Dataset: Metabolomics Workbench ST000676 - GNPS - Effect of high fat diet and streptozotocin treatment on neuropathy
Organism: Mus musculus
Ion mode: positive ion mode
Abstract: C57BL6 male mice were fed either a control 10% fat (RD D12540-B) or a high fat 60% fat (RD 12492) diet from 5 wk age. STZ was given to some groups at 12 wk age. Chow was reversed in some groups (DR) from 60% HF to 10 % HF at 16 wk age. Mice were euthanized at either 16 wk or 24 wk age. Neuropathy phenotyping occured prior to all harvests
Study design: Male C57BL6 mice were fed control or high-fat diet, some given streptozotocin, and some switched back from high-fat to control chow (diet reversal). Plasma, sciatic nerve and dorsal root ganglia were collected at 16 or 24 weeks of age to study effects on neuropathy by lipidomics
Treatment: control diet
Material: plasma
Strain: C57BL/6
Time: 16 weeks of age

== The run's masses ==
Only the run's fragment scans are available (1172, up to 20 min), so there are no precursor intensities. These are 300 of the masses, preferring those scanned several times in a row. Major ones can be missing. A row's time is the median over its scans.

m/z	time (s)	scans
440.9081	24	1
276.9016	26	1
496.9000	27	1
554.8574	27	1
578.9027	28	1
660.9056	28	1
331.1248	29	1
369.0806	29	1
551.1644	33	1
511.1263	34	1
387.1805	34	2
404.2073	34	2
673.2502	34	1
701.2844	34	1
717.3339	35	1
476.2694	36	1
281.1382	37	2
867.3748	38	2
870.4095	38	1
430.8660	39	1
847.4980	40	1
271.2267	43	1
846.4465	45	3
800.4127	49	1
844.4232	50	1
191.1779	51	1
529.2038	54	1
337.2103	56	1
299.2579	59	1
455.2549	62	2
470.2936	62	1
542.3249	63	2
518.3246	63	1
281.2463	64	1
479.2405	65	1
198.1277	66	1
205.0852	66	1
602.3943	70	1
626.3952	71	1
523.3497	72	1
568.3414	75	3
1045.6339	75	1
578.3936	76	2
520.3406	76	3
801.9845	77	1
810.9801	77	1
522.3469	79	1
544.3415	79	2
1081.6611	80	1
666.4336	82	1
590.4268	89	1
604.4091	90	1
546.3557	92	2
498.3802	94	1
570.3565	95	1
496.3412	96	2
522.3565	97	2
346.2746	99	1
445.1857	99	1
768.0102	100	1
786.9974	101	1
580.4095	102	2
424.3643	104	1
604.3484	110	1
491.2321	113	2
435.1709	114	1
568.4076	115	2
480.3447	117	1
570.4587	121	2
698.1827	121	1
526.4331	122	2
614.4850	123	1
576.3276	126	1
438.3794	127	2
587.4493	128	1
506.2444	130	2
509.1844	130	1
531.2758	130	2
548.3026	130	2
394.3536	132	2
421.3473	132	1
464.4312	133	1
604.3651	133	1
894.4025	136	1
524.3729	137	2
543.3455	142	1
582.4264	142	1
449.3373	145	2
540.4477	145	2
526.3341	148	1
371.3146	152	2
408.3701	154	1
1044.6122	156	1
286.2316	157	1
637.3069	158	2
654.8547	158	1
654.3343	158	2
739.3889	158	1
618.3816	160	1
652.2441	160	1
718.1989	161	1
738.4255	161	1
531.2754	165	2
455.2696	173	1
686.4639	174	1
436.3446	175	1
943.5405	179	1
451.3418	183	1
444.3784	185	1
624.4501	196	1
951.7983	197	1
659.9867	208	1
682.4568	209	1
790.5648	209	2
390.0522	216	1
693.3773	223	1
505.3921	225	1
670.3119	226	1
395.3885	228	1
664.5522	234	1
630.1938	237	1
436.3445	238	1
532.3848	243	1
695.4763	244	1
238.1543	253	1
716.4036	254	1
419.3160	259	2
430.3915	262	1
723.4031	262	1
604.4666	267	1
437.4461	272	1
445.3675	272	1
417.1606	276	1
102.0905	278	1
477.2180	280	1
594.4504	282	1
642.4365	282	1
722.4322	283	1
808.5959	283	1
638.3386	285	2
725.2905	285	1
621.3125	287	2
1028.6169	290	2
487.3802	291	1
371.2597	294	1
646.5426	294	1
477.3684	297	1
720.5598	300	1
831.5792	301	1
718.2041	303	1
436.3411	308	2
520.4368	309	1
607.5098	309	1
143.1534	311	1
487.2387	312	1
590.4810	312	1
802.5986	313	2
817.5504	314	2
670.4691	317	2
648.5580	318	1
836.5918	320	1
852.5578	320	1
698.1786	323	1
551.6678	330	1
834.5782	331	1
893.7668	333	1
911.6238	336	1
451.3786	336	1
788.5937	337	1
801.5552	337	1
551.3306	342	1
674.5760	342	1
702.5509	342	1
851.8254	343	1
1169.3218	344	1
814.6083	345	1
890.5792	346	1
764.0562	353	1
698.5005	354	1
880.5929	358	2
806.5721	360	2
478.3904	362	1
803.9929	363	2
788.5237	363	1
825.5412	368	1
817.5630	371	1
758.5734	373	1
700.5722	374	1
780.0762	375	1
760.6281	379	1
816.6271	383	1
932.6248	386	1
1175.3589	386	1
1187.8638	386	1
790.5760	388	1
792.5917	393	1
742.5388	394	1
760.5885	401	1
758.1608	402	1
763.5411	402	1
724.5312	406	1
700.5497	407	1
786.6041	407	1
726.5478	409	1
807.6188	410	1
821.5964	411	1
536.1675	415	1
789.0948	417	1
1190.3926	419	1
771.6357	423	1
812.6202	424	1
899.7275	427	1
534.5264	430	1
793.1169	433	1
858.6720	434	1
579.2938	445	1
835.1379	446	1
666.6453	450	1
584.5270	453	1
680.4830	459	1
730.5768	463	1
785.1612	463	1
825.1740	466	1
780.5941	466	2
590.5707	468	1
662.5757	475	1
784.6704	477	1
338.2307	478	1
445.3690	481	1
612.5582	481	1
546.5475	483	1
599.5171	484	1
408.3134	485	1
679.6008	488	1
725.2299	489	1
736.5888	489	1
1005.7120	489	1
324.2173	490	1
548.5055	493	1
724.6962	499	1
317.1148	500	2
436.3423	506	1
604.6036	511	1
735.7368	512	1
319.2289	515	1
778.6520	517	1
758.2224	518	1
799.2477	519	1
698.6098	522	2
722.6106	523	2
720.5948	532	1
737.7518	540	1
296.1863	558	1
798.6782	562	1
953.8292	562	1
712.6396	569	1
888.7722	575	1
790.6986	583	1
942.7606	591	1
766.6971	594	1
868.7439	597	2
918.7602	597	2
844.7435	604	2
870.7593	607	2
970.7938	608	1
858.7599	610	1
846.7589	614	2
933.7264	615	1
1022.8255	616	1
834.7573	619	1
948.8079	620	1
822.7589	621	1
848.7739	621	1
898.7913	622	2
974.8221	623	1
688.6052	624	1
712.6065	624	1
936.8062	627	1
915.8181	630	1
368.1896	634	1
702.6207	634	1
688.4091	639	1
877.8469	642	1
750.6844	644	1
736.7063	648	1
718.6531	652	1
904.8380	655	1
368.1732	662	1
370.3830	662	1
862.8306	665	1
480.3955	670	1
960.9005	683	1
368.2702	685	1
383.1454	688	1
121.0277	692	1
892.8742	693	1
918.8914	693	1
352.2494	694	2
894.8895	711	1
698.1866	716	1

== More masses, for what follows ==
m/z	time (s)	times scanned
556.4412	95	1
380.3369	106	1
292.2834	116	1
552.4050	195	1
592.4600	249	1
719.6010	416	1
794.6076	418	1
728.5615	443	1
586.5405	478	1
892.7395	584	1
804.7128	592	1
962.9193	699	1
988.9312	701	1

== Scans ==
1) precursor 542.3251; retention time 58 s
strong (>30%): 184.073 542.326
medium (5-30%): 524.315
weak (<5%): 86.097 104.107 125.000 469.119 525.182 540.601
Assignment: [M+H]+ of LPC 20:5, C28H48NO7P (rule-based lipid annotation).
Peak formulas, by exact mass:
- 104.107 C5H14NO+
- 184.073 C5H15NO4P+
- 524.315 C28H47NO6P+ (H2O lost)
- 542.326 C28H49NO7P+ (precursor)

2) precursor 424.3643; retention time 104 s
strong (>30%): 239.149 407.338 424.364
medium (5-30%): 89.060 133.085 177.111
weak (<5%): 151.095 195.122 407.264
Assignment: [M+NH4]+ of C22H46O6; probably Laureth-5, CCCCCCCCCCCCOCCOCCOCCOCCOCCO or a near isomer. Class: Organooxygen compounds.
Peak formulas, by exact mass:
- 239.149 C10H23O6+ (C12H27N lost)
- 407.338 C22H47O6+ (NH3 lost)
- 424.364 C22H50NO6+ (precursor)

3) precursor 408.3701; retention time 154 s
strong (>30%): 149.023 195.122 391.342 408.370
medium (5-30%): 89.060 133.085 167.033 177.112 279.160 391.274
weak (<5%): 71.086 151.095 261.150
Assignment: Tentatively 2-[2-[2-(2-tetradecoxyethoxy)ethoxy]ethoxy]ethanol, CCCCCCCCCCCCCCOCCOCCOCCOCCO or a related isomer (C22H46O5, [M+NH4]+). Class: Organooxygen compounds.
Peak formulas, by exact mass:
- 195.122 C8H19O5+
- 391.342 C22H47O5+ (NH3 lost)
- 408.370 C22H50NO5+ (precursor)

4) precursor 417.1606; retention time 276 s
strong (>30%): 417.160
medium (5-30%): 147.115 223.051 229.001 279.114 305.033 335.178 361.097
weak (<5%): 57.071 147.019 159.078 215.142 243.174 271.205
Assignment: Tentatively CC(C)(C)c1ccc(OP2OCC3(COP(O)OC3)CO2)c(C(C)(C)C)c1 (C19H30O6P2, [M+H]+). Class: Benzene and substituted derivatives.
Peak formulas, by exact mass:
- 147.019 C5H8O3P+
- 147.115 C11H15+
- 215.142 C15H19O+
- 229.001 C5H11O6P2+ (C14H20 lost)
- 243.174 C17H23O+ (C2H8O5P2 lost)
- 279.114 C15H20O3P+ (C4H11O3P lost)
- 305.033 C11H15O6P2+ (C8H16 lost)
- 335.178 C19H28O3P+ (H3O3P lost)
- 361.097 C15H23O6P2+ (C4H8 lost)
- 417.160 C19H31O6P2+ (precursor)
Chance of each structure for C19H30O6P2 [M+H]+:
- CC(C)(C)c1ccc(OP2OCC3(COP(O)OC3)CO2)c(C(C)(C)C)c1: 63%
- none of these: 37%

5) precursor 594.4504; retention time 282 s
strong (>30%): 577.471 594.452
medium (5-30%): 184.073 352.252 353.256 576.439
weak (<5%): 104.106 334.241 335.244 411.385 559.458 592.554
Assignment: Level 3: LPC 23:0 | C31H64NO7P | [M+H]+.
Peak formulas, by exact mass:
- 104.106 C5H14NO+
- 184.073 C5H15NO4P+
- 576.439 C31H63NO6P+ (H2O lost)
- 594.452 C31H65NO7P+ (precursor)

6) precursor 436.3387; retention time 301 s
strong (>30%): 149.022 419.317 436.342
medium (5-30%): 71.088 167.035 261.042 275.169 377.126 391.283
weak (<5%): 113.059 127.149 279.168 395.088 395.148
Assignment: [M+NH4]+ of C26H42O4; probably Diisononyl phthalate, CC(C)CCCCCCOC(=O)c1ccccc1C(=O)OCCCCCCC(C)C or a near isomer. Class: Benzene and substituted derivatives.
Peak formulas, by exact mass:
- 113.059 C6H9O2+
- 149.022 C8H5O3+
- 167.035 C8H7O4+
- 391.283 C24H39O4+ (C2H7N lost)
- 419.317 C26H43O4+ (NH3 lost)
- 436.342 C26H46NO4+ (precursor)

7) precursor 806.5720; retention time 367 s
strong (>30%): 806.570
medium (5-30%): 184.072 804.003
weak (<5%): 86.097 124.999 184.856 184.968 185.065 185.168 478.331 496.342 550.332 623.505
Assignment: PC 38:6, C46H80NO8P, [M+H]+; phosphatidylcholine by its class-specific fragments.
Peak formulas, by exact mass:
- 86.097 C5H12N+
- 124.999 C2H6O4P+
- 184.072 C5H15NO4P+
- 806.570 C46H81NO8P+ (precursor)

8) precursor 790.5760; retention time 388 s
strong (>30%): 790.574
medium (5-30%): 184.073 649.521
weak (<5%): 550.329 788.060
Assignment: Likely the lipid PC O-38:7 (C46H80NO7P, [M+H]+).
Peak formulas, by exact mass:
- 184.073 C5H15NO4P+
- 649.521 C43H69O4+
- 790.574 C46H81NO7P+ (precursor)

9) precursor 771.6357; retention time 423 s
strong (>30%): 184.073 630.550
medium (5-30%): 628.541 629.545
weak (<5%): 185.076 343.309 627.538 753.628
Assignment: sphingomyelin; SM 39:2;O2; C44H87N2O6P; [M+H]+.
Peak formulas, by exact mass:
- 184.073 C5H15NO4P+
- 628.541 C37H75NO4P+ (C7H13NO2 lost)

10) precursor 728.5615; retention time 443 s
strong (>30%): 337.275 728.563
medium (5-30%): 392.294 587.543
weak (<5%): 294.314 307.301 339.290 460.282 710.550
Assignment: A weak lead: PE O-36:3, C41H78NO7P, [M+H]+.
Peak formulas, by exact mass:
- 307.301 C21H39O+
- 460.282 C23H43NO6P+
- 587.543 C39H71O3+ (C2H8NO4P lost)
- 710.550 C41H77NO6P+ (H2O lost)
- 728.563 C41H79NO7P+ (precursor)

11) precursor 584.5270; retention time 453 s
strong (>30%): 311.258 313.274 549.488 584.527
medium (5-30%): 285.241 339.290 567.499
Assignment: diacylglycerol; DG 16:0_16:1; C35H66O5; [M+NH4]+.
Peak formulas, by exact mass:
- 285.241 C17H33O3+
- 311.258 C19H35O3+
- 313.274 C19H37O3+
- 339.290 C21H39O3+
- 549.488 C35H65O4+ (H2O + NH3 lost)
- 567.499 C35H67O5+ (NH3 lost)
- 584.527 C35H70NO5+ (precursor)

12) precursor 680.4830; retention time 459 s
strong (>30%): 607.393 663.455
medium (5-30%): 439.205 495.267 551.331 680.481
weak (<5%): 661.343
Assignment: Tentatively Tris(2,4-di-tert-butylphenyl)phosphate, CC(C)(C)c1ccc(OP(=O)(Oc2ccc(C(C)(C)C)cc2C(C)(C)C)Oc2ccc(C(C)(C)C)cc2C(C)(C)C)c(C(C)(C)C)c1 (C42H63O4P, [M+NH4]+). Class: Organic phosphoric acids and derivatives.
Peak formulas, by exact mass:
- 439.205 C26H32O4P+
- 495.267 C30H40O4P+ (C12H27N lost)
- 551.331 C34H48O4P+ (C8H19N lost)
- 607.393 C38H56O4P+ (C4H11N lost)
- 663.455 C42H64O4P+ (NH3 lost)
- 680.481 C42H67NO4P+ (precursor)
Chance of each structure for C42H63O4P [M+NH4]+:
- Tris(2,4-di-tert-butylphenyl)phosphate, CC(C)(C)c1ccc(OP(=O)(Oc2ccc(C(C)(C)C)cc2C(C)(C)C)Oc2ccc(C(C)(C)C)cc2C(C)(C)C)c(C(C)(C)C)c1: 61%
- tris(3,5-ditert-butylphenyl) phosphate, CC(C)(C)c1cc(OP(=O)(Oc2cc(C(C)(C)C)cc(C(C)(C)C)c2)Oc2cc(C(C)(C)C)cc(C(C)(C)C)c2)cc(C(C)(C)C)c1: 4%
- none of these: 35%

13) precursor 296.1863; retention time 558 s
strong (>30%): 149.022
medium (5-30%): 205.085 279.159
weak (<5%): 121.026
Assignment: [M+NH4]+ of C16H22O4; probably Dibutyl phthalate, CCCCOC(=O)c1ccccc1C(=O)OCCCC or a near isomer. Class: Benzene and substituted derivatives.
Peak formulas, by exact mass:
- 149.022 C8H5O3+
- 279.159 C16H23O4+ (NH3 lost)
Chance of each structure for C16H22O4 [M+NH4]+:
- Dibutyl phthalate, CCCCOC(=O)c1ccccc1C(=O)OCCCC: 45%
- Diisobutyl phthalate, CC(C)COC(=O)c1ccccc1C(=O)OCC(C)C: 3%
- none of these: 52%

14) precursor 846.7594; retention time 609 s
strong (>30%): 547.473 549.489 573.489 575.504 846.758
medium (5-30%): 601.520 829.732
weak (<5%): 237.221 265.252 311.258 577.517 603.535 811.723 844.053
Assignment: [M+NH4]+ of TG 50:3, C53H96O6 (rule-based lipid annotation).
Peak formulas, by exact mass:
- 237.221 C16H29O+
- 547.473 C35H63O4+
- 549.489 C35H65O4+
- 573.489 C37H65O4+
- 575.504 C37H67O4+
- 601.520 C39H69O4+
- 603.535 C39H71O4+
- 829.732 C53H97O6+ (NH3 lost)
- 846.758 C53H100NO6+ (precursor)

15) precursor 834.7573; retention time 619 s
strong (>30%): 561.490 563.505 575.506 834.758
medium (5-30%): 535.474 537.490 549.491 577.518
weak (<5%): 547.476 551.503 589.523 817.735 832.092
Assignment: Level 3: TG 49:2 | C52H96O6 | [M+NH4]+.
Peak formulas, by exact mass:
- 535.474 C34H63O4+
- 537.490 C34H65O4+
- 549.491 C35H65O4+
- 561.490 C36H65O4+
- 563.505 C36H67O4+
- 575.506 C37H67O4+
- 577.518 C37H69O4+
- 834.758 C52H100NO6+ (precursor)

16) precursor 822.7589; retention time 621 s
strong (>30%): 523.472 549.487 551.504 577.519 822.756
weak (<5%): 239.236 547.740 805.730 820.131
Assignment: Lipid: TG 48:1 (C51H96O6, [M+NH4]+). Sum composition; the individual chains are not resolved.
Peak formulas, by exact mass:
- 523.472 C33H63O4+
- 549.487 C35H65O4+
- 551.504 C35H67O4+
- 577.519 C37H69O4+
- 805.730 C51H97O6+ (NH3 lost)
- 822.756 C51H100NO6+ (precursor)

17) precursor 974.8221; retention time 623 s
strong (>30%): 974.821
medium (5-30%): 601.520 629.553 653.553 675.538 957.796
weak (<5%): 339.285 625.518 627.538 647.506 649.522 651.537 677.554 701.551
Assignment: triacylglycerol; TG 60:9; C63H104O6; [M+NH4]+.
Peak formulas, by exact mass:
- 601.520 C39H69O4+
- 625.518 C41H69O4+
- 627.538 C41H71O4+
- 629.553 C41H73O4+
- 647.506 C43H67O4+
- 649.522 C43H69O4+
- 651.537 C43H71O4+
- 653.553 C43H73O4+
- 675.538 C45H71O4+
- 677.554 C45H73O4+
- 701.551 C47H73O4+
- 957.796 C63H105O6+ (NH3 lost)
- 974.821 C63H108NO6+ (precursor)

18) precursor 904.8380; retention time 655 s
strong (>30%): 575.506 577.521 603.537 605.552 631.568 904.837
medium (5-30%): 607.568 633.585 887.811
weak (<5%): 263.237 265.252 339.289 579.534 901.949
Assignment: Level 3: TG 54:2 | C57H106O6 | [M+NH4]+. Sum composition; the individual chains are not resolved.
Peak formulas, by exact mass:
- 575.506 C37H67O4+
- 577.521 C37H69O4+
- 603.537 C39H71O4+
- 605.552 C39H73O4+
- 607.568 C39H75O4+
- 631.568 C41H75O4+
- 633.585 C41H77O4+
- 887.811 C57H107O6+ (NH3 lost)
- 904.837 C57H110NO6+ (precursor)

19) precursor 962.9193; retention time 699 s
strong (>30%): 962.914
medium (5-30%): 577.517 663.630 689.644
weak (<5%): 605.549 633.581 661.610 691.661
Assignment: triacylglycerol; TG 58:1; C61H116O6; [M+NH4]+.
Peak formulas, by exact mass:
- 577.517 C37H69O4+
- 605.549 C39H73O4+
- 633.581 C41H77O4+
- 661.610 C43H81O4+
- 663.630 C43H83O4+
- 689.644 C45H85O4+
- 962.914 C61H120NO6+ (precursor)

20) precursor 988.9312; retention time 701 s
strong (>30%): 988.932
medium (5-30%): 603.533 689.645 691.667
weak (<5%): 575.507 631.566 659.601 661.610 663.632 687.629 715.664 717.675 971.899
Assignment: [M+NH4]+ of TG 60:2, C63H118O6 (rule-based lipid annotation).
Peak formulas, by exact mass:
- 603.533 C39H71O4+
- 631.566 C41H75O4+
- 659.601 C43H79O4+
- 661.610 C43H81O4+
- 687.629 C45H83O4+
- 689.645 C45H85O4+
- 717.675 C47H89O4+
- 988.932 C63H122NO6+ (precursor)

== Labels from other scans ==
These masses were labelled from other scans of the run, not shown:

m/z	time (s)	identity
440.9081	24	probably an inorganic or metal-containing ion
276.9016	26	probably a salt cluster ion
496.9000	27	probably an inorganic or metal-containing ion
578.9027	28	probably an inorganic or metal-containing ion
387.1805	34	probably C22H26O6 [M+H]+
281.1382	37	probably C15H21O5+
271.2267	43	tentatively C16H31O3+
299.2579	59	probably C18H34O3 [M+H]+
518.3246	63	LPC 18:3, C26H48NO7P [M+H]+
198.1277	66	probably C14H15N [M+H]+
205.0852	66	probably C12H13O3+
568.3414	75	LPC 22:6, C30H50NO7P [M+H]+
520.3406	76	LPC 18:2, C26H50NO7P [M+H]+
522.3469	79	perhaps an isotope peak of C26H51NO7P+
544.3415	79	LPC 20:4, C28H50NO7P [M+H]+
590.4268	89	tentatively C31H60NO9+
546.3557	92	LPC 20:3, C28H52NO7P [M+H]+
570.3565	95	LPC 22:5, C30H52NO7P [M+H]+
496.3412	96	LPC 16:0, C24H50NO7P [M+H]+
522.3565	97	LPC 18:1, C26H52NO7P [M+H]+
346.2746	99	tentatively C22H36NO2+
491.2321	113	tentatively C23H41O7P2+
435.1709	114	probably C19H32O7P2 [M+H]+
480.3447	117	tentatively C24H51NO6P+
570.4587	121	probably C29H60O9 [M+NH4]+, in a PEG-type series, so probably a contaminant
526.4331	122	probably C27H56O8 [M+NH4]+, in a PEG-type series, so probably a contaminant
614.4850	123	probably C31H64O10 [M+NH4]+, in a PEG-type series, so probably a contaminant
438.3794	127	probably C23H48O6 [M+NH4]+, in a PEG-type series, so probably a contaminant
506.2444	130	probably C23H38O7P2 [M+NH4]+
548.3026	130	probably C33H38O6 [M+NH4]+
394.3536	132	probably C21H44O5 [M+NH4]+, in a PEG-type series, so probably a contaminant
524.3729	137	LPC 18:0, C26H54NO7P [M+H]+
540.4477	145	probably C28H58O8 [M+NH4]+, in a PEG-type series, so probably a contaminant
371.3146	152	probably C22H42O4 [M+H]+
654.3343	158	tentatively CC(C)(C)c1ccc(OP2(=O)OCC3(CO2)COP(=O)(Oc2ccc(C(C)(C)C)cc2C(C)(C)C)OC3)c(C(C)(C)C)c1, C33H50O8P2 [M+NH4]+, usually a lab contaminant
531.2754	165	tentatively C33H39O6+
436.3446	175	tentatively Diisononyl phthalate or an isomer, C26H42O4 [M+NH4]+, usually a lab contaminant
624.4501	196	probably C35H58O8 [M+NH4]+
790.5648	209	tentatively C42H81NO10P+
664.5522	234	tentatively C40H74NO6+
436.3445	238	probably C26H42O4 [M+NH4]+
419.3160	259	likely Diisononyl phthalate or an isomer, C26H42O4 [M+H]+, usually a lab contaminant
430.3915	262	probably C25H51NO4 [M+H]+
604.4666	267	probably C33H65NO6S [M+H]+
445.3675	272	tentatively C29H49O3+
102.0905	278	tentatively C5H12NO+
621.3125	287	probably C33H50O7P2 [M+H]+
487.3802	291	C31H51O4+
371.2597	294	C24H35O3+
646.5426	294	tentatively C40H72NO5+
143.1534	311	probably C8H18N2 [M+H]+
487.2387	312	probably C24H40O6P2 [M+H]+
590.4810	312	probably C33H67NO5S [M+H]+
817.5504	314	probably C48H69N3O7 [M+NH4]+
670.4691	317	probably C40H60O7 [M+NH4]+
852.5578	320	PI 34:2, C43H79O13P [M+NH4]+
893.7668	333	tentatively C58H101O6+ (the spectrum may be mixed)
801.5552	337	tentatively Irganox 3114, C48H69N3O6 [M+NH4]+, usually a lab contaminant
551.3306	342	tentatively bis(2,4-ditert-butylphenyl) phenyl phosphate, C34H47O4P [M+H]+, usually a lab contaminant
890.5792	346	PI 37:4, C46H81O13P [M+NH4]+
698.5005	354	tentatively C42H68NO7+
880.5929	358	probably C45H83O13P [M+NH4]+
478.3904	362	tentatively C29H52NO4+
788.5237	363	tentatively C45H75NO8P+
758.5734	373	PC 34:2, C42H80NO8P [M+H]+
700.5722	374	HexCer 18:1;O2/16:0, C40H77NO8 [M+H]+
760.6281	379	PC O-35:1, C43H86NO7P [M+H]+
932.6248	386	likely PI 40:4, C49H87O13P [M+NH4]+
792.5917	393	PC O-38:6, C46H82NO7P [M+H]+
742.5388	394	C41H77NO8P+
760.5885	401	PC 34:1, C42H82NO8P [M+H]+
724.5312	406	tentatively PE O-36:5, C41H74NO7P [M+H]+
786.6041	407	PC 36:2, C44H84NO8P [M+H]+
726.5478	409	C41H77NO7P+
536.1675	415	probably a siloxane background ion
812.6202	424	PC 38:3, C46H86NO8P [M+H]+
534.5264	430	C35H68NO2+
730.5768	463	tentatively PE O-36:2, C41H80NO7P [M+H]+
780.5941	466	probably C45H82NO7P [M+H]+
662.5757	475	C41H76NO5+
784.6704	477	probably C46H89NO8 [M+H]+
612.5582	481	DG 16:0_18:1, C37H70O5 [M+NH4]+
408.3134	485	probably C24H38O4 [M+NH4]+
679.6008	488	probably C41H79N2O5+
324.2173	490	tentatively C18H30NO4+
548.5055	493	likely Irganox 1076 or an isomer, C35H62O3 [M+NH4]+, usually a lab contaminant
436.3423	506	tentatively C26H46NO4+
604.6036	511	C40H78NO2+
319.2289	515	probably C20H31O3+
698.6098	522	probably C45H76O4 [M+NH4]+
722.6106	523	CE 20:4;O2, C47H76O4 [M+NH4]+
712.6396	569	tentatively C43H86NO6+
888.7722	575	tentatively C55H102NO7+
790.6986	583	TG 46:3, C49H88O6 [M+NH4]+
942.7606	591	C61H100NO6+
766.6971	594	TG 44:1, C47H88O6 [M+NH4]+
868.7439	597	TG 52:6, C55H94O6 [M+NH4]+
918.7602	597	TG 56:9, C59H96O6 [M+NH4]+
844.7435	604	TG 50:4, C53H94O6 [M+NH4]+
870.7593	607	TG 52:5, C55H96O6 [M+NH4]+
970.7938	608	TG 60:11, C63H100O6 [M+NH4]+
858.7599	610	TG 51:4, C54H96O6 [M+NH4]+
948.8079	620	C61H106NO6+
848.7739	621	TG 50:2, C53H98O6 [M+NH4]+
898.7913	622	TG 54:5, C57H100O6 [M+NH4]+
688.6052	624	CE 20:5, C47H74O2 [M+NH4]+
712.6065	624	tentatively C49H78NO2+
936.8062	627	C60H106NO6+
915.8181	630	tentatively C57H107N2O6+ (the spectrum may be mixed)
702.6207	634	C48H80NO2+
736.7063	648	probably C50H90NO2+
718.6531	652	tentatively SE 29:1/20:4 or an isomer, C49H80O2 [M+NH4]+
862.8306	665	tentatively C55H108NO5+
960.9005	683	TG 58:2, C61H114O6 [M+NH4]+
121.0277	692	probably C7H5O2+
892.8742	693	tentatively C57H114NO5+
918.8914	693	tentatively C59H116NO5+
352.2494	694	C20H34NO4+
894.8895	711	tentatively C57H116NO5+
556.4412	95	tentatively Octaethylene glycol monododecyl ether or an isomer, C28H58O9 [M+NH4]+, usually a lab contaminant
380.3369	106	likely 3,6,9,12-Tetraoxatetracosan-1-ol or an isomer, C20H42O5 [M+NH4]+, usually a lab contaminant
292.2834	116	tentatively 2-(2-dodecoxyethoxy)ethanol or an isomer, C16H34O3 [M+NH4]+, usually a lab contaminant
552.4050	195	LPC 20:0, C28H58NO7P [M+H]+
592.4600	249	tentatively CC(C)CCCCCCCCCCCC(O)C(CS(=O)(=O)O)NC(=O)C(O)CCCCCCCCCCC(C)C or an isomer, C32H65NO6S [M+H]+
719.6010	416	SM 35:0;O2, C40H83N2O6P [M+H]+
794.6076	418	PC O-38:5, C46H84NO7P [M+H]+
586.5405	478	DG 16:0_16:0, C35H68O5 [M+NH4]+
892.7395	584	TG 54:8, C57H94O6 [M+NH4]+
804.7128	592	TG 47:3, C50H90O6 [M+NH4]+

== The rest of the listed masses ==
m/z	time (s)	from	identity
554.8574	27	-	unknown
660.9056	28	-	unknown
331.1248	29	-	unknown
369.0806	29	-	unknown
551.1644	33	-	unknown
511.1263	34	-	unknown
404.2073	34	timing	probably [M+NH4]+ of the molecule that gives 387.1805 (C22H26O6)
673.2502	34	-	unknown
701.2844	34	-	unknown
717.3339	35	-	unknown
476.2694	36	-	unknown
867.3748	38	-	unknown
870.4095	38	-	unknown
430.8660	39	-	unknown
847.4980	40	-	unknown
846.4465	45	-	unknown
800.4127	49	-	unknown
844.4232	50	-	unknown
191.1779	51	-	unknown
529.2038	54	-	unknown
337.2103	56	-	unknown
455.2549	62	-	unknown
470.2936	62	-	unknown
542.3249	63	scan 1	LPC 20:5, C28H48NO7P [M+H]+
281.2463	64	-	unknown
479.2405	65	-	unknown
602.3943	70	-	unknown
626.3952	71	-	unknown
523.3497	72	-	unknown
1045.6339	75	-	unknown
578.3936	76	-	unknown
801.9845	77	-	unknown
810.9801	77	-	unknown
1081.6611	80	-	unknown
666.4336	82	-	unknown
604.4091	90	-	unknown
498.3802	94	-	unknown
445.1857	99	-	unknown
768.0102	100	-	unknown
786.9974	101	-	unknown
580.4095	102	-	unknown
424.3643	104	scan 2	likely Laureth-5 or an isomer, C22H46O6 [M+NH4]+, usually a lab contaminant
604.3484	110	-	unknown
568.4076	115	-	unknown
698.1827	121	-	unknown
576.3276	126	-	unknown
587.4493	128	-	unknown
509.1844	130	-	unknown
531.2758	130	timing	probably [M+H]+ of the molecule that gives 548.3026 (C33H38O6)
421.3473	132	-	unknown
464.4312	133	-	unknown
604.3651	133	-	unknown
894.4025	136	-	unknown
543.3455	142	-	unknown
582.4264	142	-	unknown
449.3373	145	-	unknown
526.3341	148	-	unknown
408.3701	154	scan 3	tentatively 2-[2-[2-(2-tetradecoxyethoxy)ethoxy]ethoxy]ethanol or an isomer, C22H46O5 [M+NH4]+, usually a lab contaminant
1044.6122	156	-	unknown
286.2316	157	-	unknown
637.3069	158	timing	probably [M+H]+ of the molecule that gives 654.3343 (C33H50O8P2), usually a lab contaminant
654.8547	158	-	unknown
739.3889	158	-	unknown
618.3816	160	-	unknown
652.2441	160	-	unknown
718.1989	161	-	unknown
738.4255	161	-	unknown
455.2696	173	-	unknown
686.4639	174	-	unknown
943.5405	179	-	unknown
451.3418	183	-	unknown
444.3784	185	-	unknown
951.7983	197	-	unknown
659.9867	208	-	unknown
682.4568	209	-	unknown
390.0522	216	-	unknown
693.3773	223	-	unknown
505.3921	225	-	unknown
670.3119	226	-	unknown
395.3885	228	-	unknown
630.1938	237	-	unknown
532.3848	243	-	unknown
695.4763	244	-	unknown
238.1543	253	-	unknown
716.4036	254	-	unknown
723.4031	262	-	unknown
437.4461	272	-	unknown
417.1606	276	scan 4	tentatively CC(C)(C)c1ccc(OP2OCC3(COP(O)OC3)CO2)c(C(C)(C)C)c1, C19H30O6P2 [M+H]+, usually a lab contaminant
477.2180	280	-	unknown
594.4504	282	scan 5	LPC 23:0, C31H64NO7P [M+H]+
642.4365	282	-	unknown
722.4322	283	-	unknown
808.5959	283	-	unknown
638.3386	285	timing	probably [M+NH4]+ of the molecule that gives 621.3125 (C33H50O7P2)
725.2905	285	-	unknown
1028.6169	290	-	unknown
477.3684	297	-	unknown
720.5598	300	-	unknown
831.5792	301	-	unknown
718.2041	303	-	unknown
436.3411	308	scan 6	likely Diisononyl phthalate or an isomer, C26H42O4 [M+NH4]+, usually a lab contaminant
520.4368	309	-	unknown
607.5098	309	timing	probably [M+NH4]+ of the molecule that gives 590.4810 (C33H67NO5S)
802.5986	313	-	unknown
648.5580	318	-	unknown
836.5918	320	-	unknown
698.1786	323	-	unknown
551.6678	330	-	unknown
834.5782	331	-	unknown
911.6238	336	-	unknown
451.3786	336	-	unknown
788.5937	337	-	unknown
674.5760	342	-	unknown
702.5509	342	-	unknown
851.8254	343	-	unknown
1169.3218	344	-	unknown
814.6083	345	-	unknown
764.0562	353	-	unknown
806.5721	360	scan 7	PC 38:6, C46H80NO8P [M+H]+
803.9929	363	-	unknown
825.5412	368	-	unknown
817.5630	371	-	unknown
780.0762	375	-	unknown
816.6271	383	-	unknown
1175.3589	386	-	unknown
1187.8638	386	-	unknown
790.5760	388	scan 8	likely PC O-38:7, C46H80NO7P [M+H]+
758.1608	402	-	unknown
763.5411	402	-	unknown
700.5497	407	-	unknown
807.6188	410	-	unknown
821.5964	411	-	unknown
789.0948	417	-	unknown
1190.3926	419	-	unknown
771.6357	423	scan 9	SM 39:2;O2, C44H87N2O6P [M+H]+
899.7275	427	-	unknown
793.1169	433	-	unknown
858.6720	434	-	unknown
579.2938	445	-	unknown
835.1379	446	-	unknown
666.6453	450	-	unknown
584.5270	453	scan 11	DG 16:0_16:1, C35H66O5 [M+NH4]+
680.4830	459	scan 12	tentatively Tris(2,4-di-tert-butylphenyl)phosphate, C42H63O4P [M+NH4]+, usually a lab contaminant
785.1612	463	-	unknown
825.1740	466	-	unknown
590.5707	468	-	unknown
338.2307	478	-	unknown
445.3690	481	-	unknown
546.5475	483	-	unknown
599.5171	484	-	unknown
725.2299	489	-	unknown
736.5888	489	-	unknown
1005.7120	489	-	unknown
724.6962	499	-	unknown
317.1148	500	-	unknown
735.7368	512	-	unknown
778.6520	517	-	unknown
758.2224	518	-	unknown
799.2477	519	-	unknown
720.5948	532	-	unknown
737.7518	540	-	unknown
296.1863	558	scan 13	likely Dibutyl phthalate or an isomer, C16H22O4 [M+NH4]+, usually a lab contaminant
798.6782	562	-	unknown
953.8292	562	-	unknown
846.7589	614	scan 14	TG 50:3, C53H96O6 [M+NH4]+
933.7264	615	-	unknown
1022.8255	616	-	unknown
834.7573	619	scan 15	TG 49:2, C52H96O6 [M+NH4]+
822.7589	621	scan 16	TG 48:1, C51H96O6 [M+NH4]+
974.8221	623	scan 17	TG 60:9, C63H104O6 [M+NH4]+
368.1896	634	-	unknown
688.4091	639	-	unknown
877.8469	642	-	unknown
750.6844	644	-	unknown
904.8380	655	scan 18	TG 54:2, C57H106O6 [M+NH4]+
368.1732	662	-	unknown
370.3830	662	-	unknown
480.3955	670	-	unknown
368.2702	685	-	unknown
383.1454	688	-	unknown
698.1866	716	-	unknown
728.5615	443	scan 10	tentatively PE O-36:3, C41H78NO7P [M+H]+
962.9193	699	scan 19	TG 58:1, C61H116O6 [M+NH4]+
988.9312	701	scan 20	TG 60:2, C63H118O6 [M+NH4]+

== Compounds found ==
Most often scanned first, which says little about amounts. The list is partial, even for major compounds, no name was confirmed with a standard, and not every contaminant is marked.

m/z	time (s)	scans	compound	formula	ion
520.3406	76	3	LPC 18:2	C26H50NO7P	[M+H]+
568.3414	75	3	LPC 22:6	C30H50NO7P	[M+H]+
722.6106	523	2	CE 20:4;O2	C47H76O4	[M+NH4]+
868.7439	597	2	TG 52:6	C55H94O6	[M+NH4]+
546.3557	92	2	LPC 20:3	C28H52NO7P	[M+H]+
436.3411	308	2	likely Diisononyl phthalate or an isomer, usually a lab contaminant	C26H42O4	[M+NH4]+
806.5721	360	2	PC 38:6	C46H80NO8P	[M+H]+
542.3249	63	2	LPC 20:5	C28H48NO7P	[M+H]+
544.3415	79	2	LPC 20:4	C28H50NO7P	[M+H]+
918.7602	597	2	TG 56:9	C59H96O6	[M+NH4]+
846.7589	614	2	TG 50:3	C53H96O6	[M+NH4]+
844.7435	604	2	TG 50:4	C53H94O6	[M+NH4]+
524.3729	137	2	LPC 18:0	C26H54NO7P	[M+H]+
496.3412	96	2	LPC 16:0	C24H50NO7P	[M+H]+
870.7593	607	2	TG 52:5	C55H96O6	[M+NH4]+
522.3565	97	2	LPC 18:1	C26H52NO7P	[M+H]+
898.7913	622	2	TG 54:5	C57H100O6	[M+NH4]+
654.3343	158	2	tentatively CC(C)(C)c1ccc(OP2(=O)OCC3(CO2)COP(=O)(Oc2ccc(C(C)(C)C)cc2C(C)(C)C)OC3)c(C(C)(C)C)c1, usually a lab contaminant	C33H50O8P2	[M+NH4]+
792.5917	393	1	PC O-38:6	C46H82NO7P	[M+H]+
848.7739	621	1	TG 50:2	C53H98O6	[M+NH4]+
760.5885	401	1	PC 34:1	C42H82NO8P	[M+H]+
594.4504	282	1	LPC 23:0	C31H64NO7P	[M+H]+
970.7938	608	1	TG 60:11	C63H100O6	[M+NH4]+
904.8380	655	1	TG 54:2	C57H106O6	[M+NH4]+
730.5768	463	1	tentatively PE O-36:2	C41H80NO7P	[M+H]+
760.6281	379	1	PC O-35:1	C43H86NO7P	[M+H]+
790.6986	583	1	TG 46:3	C49H88O6	[M+NH4]+
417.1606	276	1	tentatively CC(C)(C)c1ccc(OP2OCC3(COP(O)OC3)CO2)c(C(C)(C)C)c1, usually a lab contaminant	C19H30O6P2	[M+H]+
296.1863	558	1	likely Dibutyl phthalate or an isomer, usually a lab contaminant	C16H22O4	[M+NH4]+
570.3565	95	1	LPC 22:5	C30H52NO7P	[M+H]+
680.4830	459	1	tentatively Tris(2,4-di-tert-butylphenyl)phosphate, usually a lab contaminant	C42H63O4P	[M+NH4]+
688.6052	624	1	CE 20:5	C47H74O2	[M+NH4]+
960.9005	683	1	TG 58:2	C61H114O6	[M+NH4]+
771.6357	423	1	SM 39:2;O2	C44H87N2O6P	[M+H]+
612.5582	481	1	DG 16:0_18:1	C37H70O5	[M+NH4]+
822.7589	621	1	TG 48:1	C51H96O6	[M+NH4]+
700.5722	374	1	HexCer 18:1;O2/16:0	C40H77NO8	[M+H]+
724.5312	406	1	tentatively PE O-36:5	C41H74NO7P	[M+H]+
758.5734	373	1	PC 34:2	C42H80NO8P	[M+H]+
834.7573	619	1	TG 49:2	C52H96O6	[M+NH4]+
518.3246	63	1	LPC 18:3	C26H48NO7P	[M+H]+
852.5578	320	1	PI 34:2	C43H79O13P	[M+NH4]+
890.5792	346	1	PI 37:4	C46H81O13P	[M+NH4]+
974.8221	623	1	TG 60:9	C63H104O6	[M+NH4]+
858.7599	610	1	TG 51:4	C54H96O6	[M+NH4]+
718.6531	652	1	tentatively SE 29:1/20:4 or an isomer	C49H80O2	[M+NH4]+
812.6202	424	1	PC 38:3	C46H86NO8P	[M+H]+
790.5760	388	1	likely PC O-38:7	C46H80NO7P	[M+H]+
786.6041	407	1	PC 36:2	C44H84NO8P	[M+H]+
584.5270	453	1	DG 16:0_16:1	C35H66O5	[M+NH4]+
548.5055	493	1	likely Irganox 1076 or an isomer, usually a lab contaminant	C35H62O3	[M+NH4]+
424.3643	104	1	likely Laureth-5 or an isomer, usually a lab contaminant	C22H46O6	[M+NH4]+
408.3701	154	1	tentatively 2-[2-[2-(2-tetradecoxyethoxy)ethoxy]ethoxy]ethanol or an isomer, usually a lab contaminant	C22H46O5	[M+NH4]+
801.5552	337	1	tentatively Irganox 3114, usually a lab contaminant	C48H69N3O6	[M+NH4]+
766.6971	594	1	TG 44:1	C47H88O6	[M+NH4]+
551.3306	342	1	tentatively bis(2,4-ditert-butylphenyl) phenyl phosphate, usually a lab contaminant	C34H47O4P	[M+H]+
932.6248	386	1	likely PI 40:4	C49H87O13P	[M+NH4]+
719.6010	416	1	SM 35:0;O2	C40H83N2O6P	[M+H]+
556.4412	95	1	tentatively Octaethylene glycol monododecyl ether or an isomer, usually a lab contaminant	C28H58O9	[M+NH4]+
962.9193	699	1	TG 58:1	C61H116O6	[M+NH4]+
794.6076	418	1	PC O-38:5	C46H84NO7P	[M+H]+
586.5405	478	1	DG 16:0_16:0	C35H68O5	[M+NH4]+
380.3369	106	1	likely 3,6,9,12-Tetraoxatetracosan-1-ol or an isomer, usually a lab contaminant	C20H42O5	[M+NH4]+
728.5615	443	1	tentatively PE O-36:3	C41H78NO7P	[M+H]+
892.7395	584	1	TG 54:8	C57H94O6	[M+NH4]+
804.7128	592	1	TG 47:3	C50H90O6	[M+NH4]+
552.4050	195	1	LPC 20:0	C28H58NO7P	[M+H]+
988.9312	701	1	TG 60:2	C63H118O6	[M+NH4]+
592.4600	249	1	tentatively CC(C)CCCCCCCCCCCC(O)C(CS(=O)(=O)O)NC(=O)C(O)CCCCCCCCCCC(C)C or an isomer	C32H65NO6S	[M+H]+
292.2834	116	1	tentatively 2-(2-dodecoxyethoxy)ethanol or an isomer, usually a lab contaminant	C16H34O3	[M+NH4]+